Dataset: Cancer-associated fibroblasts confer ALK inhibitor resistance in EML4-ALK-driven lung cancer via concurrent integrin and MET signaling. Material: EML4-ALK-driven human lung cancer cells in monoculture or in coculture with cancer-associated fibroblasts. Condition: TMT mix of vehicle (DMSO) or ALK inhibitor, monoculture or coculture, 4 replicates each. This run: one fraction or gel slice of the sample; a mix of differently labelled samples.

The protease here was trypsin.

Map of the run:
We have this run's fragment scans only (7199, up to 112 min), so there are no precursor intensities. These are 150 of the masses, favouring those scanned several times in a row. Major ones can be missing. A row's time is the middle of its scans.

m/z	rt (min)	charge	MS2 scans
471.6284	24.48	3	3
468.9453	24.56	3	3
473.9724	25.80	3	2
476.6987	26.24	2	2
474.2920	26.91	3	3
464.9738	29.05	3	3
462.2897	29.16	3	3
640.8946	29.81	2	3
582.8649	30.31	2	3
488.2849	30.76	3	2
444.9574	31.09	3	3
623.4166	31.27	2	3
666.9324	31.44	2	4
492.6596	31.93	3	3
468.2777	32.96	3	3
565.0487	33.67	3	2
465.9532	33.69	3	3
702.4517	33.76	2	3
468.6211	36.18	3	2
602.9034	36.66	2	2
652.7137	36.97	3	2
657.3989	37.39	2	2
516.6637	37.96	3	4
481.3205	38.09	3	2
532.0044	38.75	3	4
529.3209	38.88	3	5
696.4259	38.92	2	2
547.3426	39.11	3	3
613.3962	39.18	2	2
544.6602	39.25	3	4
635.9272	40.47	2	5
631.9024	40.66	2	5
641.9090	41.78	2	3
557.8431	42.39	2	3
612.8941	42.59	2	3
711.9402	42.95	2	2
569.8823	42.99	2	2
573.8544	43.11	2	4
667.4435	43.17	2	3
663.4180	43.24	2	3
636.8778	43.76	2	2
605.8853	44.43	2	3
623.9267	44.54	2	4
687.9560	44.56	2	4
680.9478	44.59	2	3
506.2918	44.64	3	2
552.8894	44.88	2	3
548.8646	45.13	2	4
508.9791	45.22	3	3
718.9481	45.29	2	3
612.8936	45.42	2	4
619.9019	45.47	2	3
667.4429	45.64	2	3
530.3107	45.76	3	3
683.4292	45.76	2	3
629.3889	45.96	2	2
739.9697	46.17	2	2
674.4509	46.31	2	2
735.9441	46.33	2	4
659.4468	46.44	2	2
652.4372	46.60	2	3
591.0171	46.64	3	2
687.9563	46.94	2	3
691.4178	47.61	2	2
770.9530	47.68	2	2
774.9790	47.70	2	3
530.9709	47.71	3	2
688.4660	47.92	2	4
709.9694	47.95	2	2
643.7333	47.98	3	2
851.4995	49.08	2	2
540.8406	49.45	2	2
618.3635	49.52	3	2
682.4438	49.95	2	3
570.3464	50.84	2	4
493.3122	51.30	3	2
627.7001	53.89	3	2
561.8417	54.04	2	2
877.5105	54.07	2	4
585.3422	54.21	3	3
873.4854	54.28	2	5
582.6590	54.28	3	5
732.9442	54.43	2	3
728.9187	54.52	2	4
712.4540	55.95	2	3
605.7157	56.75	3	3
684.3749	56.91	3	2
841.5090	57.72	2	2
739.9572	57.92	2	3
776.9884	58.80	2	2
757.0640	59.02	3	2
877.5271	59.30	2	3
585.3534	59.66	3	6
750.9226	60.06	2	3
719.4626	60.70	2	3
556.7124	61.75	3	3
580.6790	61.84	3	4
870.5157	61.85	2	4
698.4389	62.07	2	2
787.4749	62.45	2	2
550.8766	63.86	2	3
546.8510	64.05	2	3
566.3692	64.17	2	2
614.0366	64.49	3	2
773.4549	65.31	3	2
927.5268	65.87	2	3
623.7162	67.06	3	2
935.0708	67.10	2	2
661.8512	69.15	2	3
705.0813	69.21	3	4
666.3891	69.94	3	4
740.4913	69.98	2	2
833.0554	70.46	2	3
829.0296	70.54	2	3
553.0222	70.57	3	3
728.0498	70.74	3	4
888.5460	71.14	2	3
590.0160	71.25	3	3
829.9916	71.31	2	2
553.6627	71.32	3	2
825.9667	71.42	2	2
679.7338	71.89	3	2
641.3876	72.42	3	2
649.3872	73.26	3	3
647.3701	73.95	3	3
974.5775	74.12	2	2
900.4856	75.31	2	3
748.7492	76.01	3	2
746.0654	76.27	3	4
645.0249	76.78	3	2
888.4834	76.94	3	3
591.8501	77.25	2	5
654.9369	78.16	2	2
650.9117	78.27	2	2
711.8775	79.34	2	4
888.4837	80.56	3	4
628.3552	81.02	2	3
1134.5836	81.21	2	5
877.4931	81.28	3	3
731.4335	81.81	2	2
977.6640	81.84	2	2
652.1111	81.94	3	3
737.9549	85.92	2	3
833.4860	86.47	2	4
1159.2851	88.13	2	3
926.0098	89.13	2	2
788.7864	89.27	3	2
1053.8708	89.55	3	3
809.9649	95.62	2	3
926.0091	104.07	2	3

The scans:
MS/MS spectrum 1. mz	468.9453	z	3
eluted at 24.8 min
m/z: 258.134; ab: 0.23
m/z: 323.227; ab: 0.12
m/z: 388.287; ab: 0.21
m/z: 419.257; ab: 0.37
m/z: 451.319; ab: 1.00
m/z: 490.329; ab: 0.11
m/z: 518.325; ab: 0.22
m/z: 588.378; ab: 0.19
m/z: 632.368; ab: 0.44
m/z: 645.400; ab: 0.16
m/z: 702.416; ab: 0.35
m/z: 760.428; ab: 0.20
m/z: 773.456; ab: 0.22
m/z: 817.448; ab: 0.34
Assigned peaks: 451.319 = y1, 588.378 = y2, 645.400 = y3, 702.416 = y4, 773.456 = y5, 419.257 = b1, 518.325 = b2, 632.368 = b3, 760.428 = b5, 817.448 = b6, 490.329 = a2
Proposed peptide: [TMTpro]-NVNAGGHK[TMTpro] - very high
Protein: Non-selective voltage-gated ion channel VDAC1 (VDAC1, P21796)

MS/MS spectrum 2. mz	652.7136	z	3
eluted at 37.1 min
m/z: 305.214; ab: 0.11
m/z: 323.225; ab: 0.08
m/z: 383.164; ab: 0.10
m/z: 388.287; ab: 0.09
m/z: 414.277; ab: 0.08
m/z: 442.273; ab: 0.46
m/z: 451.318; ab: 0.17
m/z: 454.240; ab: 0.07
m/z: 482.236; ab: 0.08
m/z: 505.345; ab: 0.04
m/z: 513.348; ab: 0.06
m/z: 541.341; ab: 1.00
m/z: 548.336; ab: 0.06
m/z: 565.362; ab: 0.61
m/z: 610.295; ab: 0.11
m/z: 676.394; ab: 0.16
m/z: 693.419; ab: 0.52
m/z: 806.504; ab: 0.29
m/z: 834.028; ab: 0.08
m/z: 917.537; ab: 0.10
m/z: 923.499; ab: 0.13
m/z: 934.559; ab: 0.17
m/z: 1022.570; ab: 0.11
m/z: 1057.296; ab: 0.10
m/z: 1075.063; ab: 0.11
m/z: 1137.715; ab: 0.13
Assigned peaks: 451.318 = y1, 565.362 = y2, 693.419 = y3, 806.504 = y4, 934.559 = y5, 442.273 = b1, 541.341 = b2, 923.499 = b7, 1022.570 = b8, 548.336 = y2-NH3, 676.394 = y3-NH3, 917.537 = y5-NH3, 414.277 = a1, 513.348 = a2, 383.164 = int. PGGGN, 482.236 = int. PGGGNV, 305.214 = tag ion
Proposed peptide: [TMTpro]-HVPGGGNVQIQNK[TMTpro] - very high
Protein: Microtubule-associated protein 4 (MAP4, P27816)

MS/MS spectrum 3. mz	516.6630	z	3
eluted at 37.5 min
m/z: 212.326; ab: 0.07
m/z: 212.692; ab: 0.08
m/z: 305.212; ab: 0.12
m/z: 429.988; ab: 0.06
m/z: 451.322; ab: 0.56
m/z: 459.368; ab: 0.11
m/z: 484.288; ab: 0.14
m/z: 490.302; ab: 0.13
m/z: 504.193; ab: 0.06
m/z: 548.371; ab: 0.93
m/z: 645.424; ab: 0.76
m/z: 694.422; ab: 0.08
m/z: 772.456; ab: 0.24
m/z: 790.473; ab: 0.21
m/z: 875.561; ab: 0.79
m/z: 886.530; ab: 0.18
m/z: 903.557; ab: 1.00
Assigned peaks: 451.322 = y1, 548.371 = y2, 645.424 = y3, 790.473 = b4, 903.557 = b5, 772.456 = b4-H2O, 886.530 = b5-NH3, 875.561 = a5, 305.212 = tag ion
Proposed peptide: [TMTpro]-REVTIPPK[TMTpro] - very high
Protein: Isoform 5 of Calpastatin (CAST, P20810-5) (or a close relative)

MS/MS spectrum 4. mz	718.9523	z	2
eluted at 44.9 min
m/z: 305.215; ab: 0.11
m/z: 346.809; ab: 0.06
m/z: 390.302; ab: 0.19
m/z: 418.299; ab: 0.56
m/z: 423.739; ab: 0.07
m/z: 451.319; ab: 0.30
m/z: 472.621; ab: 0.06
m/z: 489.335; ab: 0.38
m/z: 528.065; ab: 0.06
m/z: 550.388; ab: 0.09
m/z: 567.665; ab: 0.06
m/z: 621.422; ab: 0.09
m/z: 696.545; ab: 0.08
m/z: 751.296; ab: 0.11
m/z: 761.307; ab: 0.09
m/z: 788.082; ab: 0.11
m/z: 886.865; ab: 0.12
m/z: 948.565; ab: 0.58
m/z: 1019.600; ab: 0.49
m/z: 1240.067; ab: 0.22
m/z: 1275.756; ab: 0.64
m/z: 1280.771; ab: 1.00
Assigned peaks: 451.319 = y1, 550.388 = y2, 621.422 = y3, 948.565 = y6, 1019.600 = y7, 418.299 = b1, 489.335 = b2, 390.302 = a1, 305.215 = tag ion
Proposed peptide: [TMTpro]-IAPETAVK[TMTpro] - high
Protein: Mitochondrial adenyl nucleotide antiporter SLC25A24 (SLC25A24, Q6NUK1)

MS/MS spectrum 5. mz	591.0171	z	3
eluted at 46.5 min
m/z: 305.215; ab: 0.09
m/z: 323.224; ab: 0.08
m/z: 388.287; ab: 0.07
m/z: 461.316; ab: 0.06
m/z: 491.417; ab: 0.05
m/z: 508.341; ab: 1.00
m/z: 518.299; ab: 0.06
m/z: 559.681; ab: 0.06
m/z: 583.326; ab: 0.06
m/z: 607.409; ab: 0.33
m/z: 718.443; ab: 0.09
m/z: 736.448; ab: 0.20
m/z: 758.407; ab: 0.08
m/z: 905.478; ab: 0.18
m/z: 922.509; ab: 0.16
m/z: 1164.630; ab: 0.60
Assigned peaks: 508.341 = y2, 607.409 = y3, 736.448 = y4, 461.316 = b1, 922.509 = b5, 518.299 = b6²⁺, 1164.630 = b7, 718.443 = y4-H2O, 758.407 = b4-NH3, 905.478 = b5-NH3, 305.215 = tag ion
Proposed peptide: [TMTpro]-RANEFLEVGK[TMTpro] - very high
Protein: Eukaryotic translation initiation factor 3 subunit A (EIF3A, Q14152)

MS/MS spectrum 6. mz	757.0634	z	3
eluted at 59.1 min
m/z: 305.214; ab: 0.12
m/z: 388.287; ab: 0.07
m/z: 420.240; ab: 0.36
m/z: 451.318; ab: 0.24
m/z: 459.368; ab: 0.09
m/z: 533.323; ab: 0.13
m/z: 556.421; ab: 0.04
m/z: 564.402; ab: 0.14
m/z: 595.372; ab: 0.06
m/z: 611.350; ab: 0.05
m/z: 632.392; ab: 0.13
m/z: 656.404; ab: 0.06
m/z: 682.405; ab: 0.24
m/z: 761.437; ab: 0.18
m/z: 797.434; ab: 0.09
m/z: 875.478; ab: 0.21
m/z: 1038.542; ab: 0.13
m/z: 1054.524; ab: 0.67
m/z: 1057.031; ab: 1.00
Assigned peaks: 451.318 = y1, 595.372 = y3, 682.405 = y4, 797.434 = y5, 420.240 = b1, 533.323 = b2, 632.392 = b3, 761.437 = b4, 875.478 = b5, 1038.542 = b6, 305.214 = tag ion
Proposed peptide: [TMTpro]-DIVENYFMRDSGSK[TMTpro] - very high
Protein: Transcription intermediary factor 1-beta (TRIM28, Q13263)

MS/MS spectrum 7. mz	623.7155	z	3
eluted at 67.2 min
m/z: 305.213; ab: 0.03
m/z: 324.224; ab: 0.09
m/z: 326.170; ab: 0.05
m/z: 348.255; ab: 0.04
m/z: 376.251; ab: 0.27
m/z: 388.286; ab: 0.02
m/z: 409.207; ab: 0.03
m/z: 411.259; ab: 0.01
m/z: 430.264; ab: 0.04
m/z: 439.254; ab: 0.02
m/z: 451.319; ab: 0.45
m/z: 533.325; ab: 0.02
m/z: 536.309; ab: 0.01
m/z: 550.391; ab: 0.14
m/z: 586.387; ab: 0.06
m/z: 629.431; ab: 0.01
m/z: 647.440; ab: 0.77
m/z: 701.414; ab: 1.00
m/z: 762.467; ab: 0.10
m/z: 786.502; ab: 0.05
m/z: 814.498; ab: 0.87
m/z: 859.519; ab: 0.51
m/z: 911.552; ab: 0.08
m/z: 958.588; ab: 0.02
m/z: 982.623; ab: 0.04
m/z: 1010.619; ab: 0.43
Assigned peaks: 451.319 = y1, 550.391 = y2, 647.440 = y3, 324.224 = y3²⁺, 762.467 = y4, 859.519 = y5, 430.264 = y5²⁺, 958.588 = y6, 376.251 = b1, 586.387 = b3, 701.414 = b4, 814.498 = b5, 911.552 = b6, 1010.619 = b7, 629.431 = y3-H2O, 348.255 = a1, 786.502 = a5, 982.623 = a7, 326.170 = int. PLD, 409.207 = int. PVPD, 439.254 = int. PLDI, 536.309 = int. PLDIP, 305.213 = tag ion
Proposed peptide: [TMTpro]-APLDIPVPDPVK[TMTpro] - very high
Protein: Proteasome activator complex subunit 1 (PSME1, Q06323)

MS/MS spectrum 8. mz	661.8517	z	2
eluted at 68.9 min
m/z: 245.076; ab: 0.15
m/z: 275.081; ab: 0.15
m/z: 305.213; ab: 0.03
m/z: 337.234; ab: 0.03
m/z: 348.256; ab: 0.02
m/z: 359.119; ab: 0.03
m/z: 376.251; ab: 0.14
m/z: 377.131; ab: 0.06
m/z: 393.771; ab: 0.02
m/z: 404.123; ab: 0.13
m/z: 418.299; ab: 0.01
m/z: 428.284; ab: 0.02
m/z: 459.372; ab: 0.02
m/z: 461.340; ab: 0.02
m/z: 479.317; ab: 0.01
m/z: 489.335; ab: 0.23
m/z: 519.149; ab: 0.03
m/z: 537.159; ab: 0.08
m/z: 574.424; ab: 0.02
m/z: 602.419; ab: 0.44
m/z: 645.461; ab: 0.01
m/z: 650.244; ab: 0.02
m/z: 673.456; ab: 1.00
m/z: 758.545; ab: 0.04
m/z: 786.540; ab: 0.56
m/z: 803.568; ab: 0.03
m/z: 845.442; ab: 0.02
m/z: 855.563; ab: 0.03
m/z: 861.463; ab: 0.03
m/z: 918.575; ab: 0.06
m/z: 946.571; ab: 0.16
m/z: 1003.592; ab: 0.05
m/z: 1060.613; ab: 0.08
Assigned peaks: 377.131 = y4, 537.159 = y5, 650.244 = y6, 376.251 = b1, 489.335 = b2, 602.419 = b3, 673.456 = b4, 786.540 = b5, 946.571 = b6, 1003.592 = b7, 1060.613 = b8, 245.076 = y2-H2O, 359.119 = y4-H2O, 519.149 = y5-H2O, 348.256 = a1, 461.340 = a2, 574.424 = a3, 645.461 = a4, 758.545 = a5, 918.575 = a6, 275.081 = int. C[Carbamidomethyl]GG, 404.123 = int. C[Carbamidomethyl]GGE, 305.213 = tag ion
Proposed peptide: [TMTpro]-ALLALC[Carbamidomethyl]GGED - very high
Protein: Annexin A6 (ANXA6, P08133)

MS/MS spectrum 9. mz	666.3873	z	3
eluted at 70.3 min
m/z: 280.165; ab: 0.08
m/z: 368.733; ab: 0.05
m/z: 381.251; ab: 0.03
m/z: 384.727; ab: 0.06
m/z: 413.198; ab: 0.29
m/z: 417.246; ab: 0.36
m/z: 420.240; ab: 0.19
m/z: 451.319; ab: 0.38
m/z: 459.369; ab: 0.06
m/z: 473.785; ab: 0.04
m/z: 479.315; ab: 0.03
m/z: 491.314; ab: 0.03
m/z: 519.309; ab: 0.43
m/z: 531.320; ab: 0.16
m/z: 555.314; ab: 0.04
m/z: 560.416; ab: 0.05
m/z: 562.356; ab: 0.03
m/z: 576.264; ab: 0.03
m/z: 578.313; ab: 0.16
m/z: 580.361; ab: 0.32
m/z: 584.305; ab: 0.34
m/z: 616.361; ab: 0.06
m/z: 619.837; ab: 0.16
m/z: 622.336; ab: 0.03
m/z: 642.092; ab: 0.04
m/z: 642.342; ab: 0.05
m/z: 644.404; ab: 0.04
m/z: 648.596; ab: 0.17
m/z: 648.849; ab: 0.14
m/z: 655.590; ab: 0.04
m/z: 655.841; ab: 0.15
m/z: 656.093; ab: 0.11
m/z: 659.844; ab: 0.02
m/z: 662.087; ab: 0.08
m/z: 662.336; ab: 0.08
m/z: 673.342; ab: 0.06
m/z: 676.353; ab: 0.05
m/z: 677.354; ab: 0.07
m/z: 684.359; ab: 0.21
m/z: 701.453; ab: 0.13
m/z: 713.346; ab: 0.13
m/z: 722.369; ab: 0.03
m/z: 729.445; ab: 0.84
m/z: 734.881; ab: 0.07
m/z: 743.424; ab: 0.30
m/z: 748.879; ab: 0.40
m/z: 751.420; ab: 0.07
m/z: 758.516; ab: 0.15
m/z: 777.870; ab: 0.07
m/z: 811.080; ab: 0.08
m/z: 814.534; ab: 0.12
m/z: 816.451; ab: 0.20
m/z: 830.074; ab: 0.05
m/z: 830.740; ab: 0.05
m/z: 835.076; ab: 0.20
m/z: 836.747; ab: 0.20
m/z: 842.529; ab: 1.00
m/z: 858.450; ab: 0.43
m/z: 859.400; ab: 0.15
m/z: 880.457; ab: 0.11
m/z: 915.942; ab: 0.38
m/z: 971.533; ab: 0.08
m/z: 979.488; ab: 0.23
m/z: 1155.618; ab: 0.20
Assigned peaks: 451.319 = y1, 580.361 = y2, 743.424 = y3, 858.450 = y4, 971.533 = y5, 1155.618 = y7, 578.313 = y7²⁺, 420.240 = b1, 519.309 = b2, 616.361 = b3, 729.445 = b4, 842.529 = b5, 562.356 = y2-H2O, 491.314 = a2, 701.453 = a4, 814.534 = a5, 576.264 = int. PSLDY
Proposed peptide: [TMTpro]-DVPLLPSLDYEK[TMTpro] - very high
Protein: LisH domain-containing protein ARMC9 (ARMC9, Q7Z3E5)

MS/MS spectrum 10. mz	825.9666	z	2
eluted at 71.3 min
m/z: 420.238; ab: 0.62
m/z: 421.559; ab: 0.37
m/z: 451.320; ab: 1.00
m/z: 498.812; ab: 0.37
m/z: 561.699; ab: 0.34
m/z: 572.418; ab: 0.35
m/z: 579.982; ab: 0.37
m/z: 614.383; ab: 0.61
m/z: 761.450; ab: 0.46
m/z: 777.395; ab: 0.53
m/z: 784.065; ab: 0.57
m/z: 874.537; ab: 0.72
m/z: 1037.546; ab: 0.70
Assigned peaks: 451.320 = y1, 614.383 = y2, 761.450 = y3, 874.537 = y4, 420.238 = b1, 777.395 = b4, 1037.546 = b6
Proposed peptide: [TMTpro]-DLEDLFYK[TMTpro] - very high
Protein: Serine/arginine-rich splicing factor 9 (SRSF9, Q13242)

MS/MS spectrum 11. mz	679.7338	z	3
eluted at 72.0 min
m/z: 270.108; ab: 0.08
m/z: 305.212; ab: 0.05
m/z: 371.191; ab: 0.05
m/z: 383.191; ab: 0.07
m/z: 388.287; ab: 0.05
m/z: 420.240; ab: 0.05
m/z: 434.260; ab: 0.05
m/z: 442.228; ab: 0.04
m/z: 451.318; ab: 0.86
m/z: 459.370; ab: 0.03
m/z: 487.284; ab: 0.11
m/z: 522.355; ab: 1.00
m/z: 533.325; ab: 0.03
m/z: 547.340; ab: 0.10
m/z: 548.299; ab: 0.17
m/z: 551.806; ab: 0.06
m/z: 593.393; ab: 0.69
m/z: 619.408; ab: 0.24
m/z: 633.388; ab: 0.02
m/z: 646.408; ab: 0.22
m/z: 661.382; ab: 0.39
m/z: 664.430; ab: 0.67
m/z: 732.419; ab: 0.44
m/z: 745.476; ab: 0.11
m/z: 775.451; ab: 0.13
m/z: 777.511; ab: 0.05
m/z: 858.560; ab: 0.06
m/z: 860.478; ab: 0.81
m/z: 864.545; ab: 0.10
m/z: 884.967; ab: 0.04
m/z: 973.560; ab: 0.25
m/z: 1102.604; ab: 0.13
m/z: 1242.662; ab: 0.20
Assigned peaks: 451.318 = y1, 522.355 = y2, 593.393 = y3, 664.430 = y4, 777.511 = y5, 864.545 = y6, 420.240 = b1, 548.299 = b2, 661.382 = b3, 732.419 = b4, 860.478 = b5, 973.560 = b6, 1102.604 = b7, 1242.662 = b9-H2O, 633.388 = a3, 371.191 = int. QLE, 442.228 = int. AQLE, 305.212 = tag ion
Proposed peptide: [TMTpro]-DQIAQLEASLAAAK[TMTpro] - very high
Protein: Lamin-B1 (LMNB1, P20700)

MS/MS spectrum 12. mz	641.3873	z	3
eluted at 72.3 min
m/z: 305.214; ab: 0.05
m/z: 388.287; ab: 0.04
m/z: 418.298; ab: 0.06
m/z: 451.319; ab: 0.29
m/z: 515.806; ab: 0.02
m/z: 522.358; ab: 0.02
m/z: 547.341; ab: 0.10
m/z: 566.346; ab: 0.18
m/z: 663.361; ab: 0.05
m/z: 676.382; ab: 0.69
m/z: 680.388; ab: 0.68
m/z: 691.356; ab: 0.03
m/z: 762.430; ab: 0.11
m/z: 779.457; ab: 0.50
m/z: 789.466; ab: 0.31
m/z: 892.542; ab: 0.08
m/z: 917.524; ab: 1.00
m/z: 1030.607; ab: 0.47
Assigned peaks: 451.319 = y1, 566.346 = y2, 680.388 = y3, 779.457 = y4, 892.542 = y5, 418.298 = b1, 547.341 = b2, 676.382 = b3, 789.466 = b4, 917.524 = b5, 1030.607 = b6, 663.361 = y3-NH3, 762.430 = y4-NH3, 305.214 = tag ion
Proposed peptide: [TMTpro]-IEELQLIVNDK[TMTpro] - very high
Protein: 26S proteasome regulatory subunit 8 (PSMC5, P62195)

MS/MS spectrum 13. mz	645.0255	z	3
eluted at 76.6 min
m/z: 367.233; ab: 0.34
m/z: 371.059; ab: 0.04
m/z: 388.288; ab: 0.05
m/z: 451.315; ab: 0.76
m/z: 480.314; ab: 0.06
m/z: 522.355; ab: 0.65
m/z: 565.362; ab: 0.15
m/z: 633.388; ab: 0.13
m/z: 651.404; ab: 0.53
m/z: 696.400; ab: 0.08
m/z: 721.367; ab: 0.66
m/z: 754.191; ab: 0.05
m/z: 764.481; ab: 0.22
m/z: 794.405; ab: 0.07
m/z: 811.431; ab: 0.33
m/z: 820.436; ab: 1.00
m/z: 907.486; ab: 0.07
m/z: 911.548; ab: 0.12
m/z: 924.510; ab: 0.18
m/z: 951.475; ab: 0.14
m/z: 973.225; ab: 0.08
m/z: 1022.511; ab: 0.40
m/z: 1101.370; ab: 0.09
Assigned peaks: 451.315 = y1, 522.355 = y2, 764.481 = y4, 911.548 = y5, 721.367 = b4, 820.436 = b5, 951.475 = b6, 1022.511 = b7, 633.388 = y3-H2O
Proposed peptide: [TMTpro]-DTEAVMAFLEAK[TMTpro] - very high
Protein: Centrosomal protein of 170 kDa (CEP170, Q5SW79)

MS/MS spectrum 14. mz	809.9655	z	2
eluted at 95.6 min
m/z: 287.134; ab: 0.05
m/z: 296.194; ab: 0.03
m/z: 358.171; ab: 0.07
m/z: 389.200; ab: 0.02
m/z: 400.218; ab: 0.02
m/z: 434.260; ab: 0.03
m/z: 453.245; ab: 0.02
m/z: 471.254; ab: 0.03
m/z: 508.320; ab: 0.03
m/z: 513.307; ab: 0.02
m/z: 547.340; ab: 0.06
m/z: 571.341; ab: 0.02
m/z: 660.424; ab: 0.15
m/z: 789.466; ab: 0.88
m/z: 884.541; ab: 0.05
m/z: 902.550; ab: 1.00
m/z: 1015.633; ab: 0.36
Assigned peaks: 389.200 = y4, 434.260 = b1, 547.340 = b2, 660.424 = b3, 789.466 = b4, 902.550 = b5, 1015.633 = b6, 884.541 = b5-H2O, 287.134 = int. SGAA
Proposed peptide: [TMTpro]-ELIEIISGAAALD - very high
Protein: ATP synthase F(1) complex subunit gamma, mitochondrial (ATP5F1C, P36542)

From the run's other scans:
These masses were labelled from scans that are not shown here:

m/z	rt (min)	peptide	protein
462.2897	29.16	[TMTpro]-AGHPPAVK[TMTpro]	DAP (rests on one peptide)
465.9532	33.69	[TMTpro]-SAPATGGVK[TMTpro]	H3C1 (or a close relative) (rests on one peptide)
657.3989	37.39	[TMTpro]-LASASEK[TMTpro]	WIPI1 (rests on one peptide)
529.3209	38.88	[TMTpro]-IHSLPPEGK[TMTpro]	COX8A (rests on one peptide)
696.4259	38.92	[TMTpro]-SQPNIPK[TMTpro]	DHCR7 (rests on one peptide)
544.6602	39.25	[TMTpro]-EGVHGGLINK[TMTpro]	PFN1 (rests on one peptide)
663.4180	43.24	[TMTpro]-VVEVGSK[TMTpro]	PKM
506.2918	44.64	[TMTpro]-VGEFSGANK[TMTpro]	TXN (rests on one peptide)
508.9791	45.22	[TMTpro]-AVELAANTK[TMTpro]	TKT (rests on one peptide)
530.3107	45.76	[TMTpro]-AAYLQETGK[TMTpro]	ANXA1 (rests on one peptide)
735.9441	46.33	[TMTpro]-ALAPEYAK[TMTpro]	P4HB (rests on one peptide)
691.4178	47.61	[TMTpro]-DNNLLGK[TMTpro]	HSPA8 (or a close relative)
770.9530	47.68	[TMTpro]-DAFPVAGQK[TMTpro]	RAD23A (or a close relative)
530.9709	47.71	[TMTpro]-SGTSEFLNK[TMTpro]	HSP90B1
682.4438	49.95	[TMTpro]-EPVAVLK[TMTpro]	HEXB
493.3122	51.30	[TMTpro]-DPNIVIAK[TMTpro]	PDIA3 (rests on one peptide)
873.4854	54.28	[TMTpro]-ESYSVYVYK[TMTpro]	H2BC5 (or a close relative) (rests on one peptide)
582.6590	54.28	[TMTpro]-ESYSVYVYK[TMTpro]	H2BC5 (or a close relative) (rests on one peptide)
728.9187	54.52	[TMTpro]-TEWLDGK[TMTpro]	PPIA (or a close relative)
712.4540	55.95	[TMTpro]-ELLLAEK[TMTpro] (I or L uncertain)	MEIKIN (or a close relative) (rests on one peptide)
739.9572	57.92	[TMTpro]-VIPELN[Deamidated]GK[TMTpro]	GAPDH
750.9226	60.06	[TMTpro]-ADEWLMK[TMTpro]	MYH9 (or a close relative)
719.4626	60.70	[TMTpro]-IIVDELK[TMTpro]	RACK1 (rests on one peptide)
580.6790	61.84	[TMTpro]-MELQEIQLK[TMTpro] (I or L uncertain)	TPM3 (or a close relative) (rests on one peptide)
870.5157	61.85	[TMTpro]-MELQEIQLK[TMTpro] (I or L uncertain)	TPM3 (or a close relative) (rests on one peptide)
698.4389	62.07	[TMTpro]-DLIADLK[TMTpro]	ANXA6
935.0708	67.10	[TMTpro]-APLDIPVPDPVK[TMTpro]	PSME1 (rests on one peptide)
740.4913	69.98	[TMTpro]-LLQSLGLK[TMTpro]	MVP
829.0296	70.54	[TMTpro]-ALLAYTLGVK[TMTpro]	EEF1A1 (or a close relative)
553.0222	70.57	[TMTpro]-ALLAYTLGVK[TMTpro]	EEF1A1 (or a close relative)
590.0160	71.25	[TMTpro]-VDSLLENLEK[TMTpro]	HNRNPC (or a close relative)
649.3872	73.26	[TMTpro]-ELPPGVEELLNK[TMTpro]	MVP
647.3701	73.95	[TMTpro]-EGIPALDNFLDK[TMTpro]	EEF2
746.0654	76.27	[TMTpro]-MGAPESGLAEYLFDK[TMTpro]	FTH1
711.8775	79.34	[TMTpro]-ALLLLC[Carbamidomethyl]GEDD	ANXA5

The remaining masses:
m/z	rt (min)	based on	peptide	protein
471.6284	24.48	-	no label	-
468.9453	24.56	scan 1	[TMTpro]-NVNAGGHK[TMTpro]	VDAC1
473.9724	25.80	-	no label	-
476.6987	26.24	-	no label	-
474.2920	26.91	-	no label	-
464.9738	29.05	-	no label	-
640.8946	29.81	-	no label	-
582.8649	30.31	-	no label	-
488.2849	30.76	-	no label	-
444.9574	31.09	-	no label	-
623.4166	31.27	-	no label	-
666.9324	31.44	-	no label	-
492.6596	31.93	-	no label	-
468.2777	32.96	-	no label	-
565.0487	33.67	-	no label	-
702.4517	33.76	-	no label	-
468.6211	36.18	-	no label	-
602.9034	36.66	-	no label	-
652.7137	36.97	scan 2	[TMTpro]-HVPGGGNVQIQNK[TMTpro]	MAP4
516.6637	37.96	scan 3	[TMTpro]-REVTIPPK[TMTpro]	CAST (or a close relative)
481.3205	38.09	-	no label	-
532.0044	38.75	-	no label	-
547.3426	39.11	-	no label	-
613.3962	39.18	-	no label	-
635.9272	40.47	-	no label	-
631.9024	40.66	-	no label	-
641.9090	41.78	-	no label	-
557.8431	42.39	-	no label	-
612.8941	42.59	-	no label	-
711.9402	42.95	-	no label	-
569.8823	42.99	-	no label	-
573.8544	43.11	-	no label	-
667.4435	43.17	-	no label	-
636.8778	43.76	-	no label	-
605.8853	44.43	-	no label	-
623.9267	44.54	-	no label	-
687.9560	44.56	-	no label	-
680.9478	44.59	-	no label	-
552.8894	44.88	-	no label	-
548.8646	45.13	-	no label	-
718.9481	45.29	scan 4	[TMTpro]-IAPETAVK[TMTpro]	SLC25A24
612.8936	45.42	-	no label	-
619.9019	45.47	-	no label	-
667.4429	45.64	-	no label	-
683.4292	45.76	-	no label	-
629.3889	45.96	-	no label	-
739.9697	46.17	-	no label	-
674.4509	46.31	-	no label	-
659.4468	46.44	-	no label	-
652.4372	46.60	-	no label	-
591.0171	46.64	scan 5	[TMTpro]-RANEFLEVGK[TMTpro]	EIF3A
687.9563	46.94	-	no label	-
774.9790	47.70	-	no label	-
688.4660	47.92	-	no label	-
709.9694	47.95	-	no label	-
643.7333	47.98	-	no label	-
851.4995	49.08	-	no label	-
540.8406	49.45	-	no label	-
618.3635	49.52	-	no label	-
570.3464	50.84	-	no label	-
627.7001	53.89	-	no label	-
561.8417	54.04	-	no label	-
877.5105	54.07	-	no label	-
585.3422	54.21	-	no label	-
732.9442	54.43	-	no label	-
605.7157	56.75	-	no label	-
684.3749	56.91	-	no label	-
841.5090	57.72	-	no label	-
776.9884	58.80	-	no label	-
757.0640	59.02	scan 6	[TMTpro]-DIVENYFMRDSGSK[TMTpro]	TRIM28
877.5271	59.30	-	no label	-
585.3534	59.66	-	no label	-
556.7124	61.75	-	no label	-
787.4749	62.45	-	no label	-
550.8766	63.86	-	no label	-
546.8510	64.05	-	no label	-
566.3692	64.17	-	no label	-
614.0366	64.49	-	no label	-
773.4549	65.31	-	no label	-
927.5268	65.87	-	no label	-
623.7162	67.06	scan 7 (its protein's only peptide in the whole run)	[TMTpro]-APLDIPVPDPVK[TMTpro]	PSME1 (rests on one peptide)
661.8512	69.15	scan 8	[TMTpro]-ALLALC[Carbamidomethyl]GGED	ANXA6
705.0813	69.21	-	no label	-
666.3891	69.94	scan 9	[TMTpro]-DVPLLPSLDYEK[TMTpro]	ARMC9
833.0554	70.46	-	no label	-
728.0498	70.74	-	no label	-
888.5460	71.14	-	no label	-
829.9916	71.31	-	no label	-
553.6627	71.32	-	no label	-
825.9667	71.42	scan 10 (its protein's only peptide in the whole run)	[TMTpro]-DLEDLFYK[TMTpro]	SRSF9 (rests on one peptide)
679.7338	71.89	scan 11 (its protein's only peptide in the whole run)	[TMTpro]-DQIAQLEASLAAAK[TMTpro]	LMNB1 (rests on one peptide)
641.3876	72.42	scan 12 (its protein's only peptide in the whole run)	[TMTpro]-IEELQLIVNDK[TMTpro]	PSMC5 (rests on one peptide)
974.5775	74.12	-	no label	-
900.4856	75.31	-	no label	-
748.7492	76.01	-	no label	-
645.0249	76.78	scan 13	[TMTpro]-DTEAVMAFLEAK[TMTpro]	CEP170
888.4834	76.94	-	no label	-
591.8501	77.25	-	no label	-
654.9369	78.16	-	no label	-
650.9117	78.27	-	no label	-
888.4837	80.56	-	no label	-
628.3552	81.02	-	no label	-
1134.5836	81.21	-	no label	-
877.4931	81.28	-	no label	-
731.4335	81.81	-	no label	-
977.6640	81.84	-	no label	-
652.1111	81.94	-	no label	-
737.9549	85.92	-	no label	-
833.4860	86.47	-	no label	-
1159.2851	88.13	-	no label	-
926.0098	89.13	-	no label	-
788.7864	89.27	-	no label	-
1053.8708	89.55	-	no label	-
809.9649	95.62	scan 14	[TMTpro]-ELIEIISGAAALD	ATP5F1C
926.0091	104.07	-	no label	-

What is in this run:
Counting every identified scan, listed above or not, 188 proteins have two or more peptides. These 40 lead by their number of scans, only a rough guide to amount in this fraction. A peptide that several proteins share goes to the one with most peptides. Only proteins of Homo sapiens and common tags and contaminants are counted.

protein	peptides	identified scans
Neuroblast differentiation-associated protein AHNAK (AHNAK, Q09666)	19	31
Myosin-9 (MYH9, P35579)	4	13
Kinectin (KTN1, Q86UP2)	8	11
Pyruvate kinase PKM (PKM, P14618)	5	11
Major vault protein (MVP, Q14764)	3	10
L-lactate dehydrogenase B chain (LDHB, P07195)	3	9
Ferritin heavy chain (FTH1, P02794)	2	9
Microtubule-actin cross-linking factor 1, isoforms 1/2/3/4/5 (MACF1, Q9UPN3)	6	8
Filamin-A (FLNA, P21333)	4	8
Peptidyl-prolyl cis-trans isomerase A (PPIA, P62937) (or a close relative)	3	8
Microtubule-associated protein 1B (MAP1B, P46821)	3	8
Heterogeneous nuclear ribonucleoproteins C1/C2 (HNRNPC, P07910) (or a close relative)	2	8
Endoplasmin (HSP90B1, P14625)	3	7
Talin-1 (TLN1, Q9Y490)	3	7
Annexin A6 (ANXA6, P08133)	3	7
Elongation factor 1-alpha 1 (EEF1A1, P68104) (or a close relative)	2	7
Annexin A5 (ANXA5, P08758)	2	7
Centrosomal protein of 170 kDa (CEP170, Q5SW79)	5	6
Treacle protein (TCOF1, Q13428)	5	6
Early endosome antigen 1 (EEA1, Q15075)	5	6
Filamin-C (FLNC, Q14315)	4	6
Vinculin (VCL, P18206)	4	6
Tumor protein D54 (TPD52L2, O43399)	4	6
Myoferlin (MYOF, Q9NZM1)	3	6
Succinyl-CoA:3-ketoacid coenzyme A transferase 1, mitochondrial (OXCT1, P55809)	3	6
Microtubule-associated protein 4 (MAP4, P27816)	3	6
Non-selective voltage-gated ion channel VDAC1 (VDAC1, P21796)	2	6
Histone H1.3 (H1-3, P16402)	2	6
Small ribosomal subunit protein eS19 (RPS19, P39019)	2	6
Elongation factor 2 (EEF2, P13639)	2	6
Ubiquitin carboxyl-terminal hydrolase isozyme L1 (UCHL1, P09936)	2	6
Golgin subfamily A member 4 (GOLGA4, Q13439)	5	5
Dystonin (DST, Q03001)	5	5
Vimentin (VIM, P08670)	5	5
Phospholipase A-2-activating protein (PLAA, Q9Y263)	4	5
Cytoplasmic dynein 1 heavy chain 1 (DYNC1H1, Q14204)	4	5
DNA-dependent protein kinase catalytic subunit (PRKDC, P78527)	4	5
T-complex protein 1 subunit theta (CCT8, P50990)	4	5
Poly(U)-binding-splicing factor PUF60 (PUF60, Q9UHX1)	3	5
Nuclear mitotic apparatus protein 1 (NUMA1, Q14980)	3	5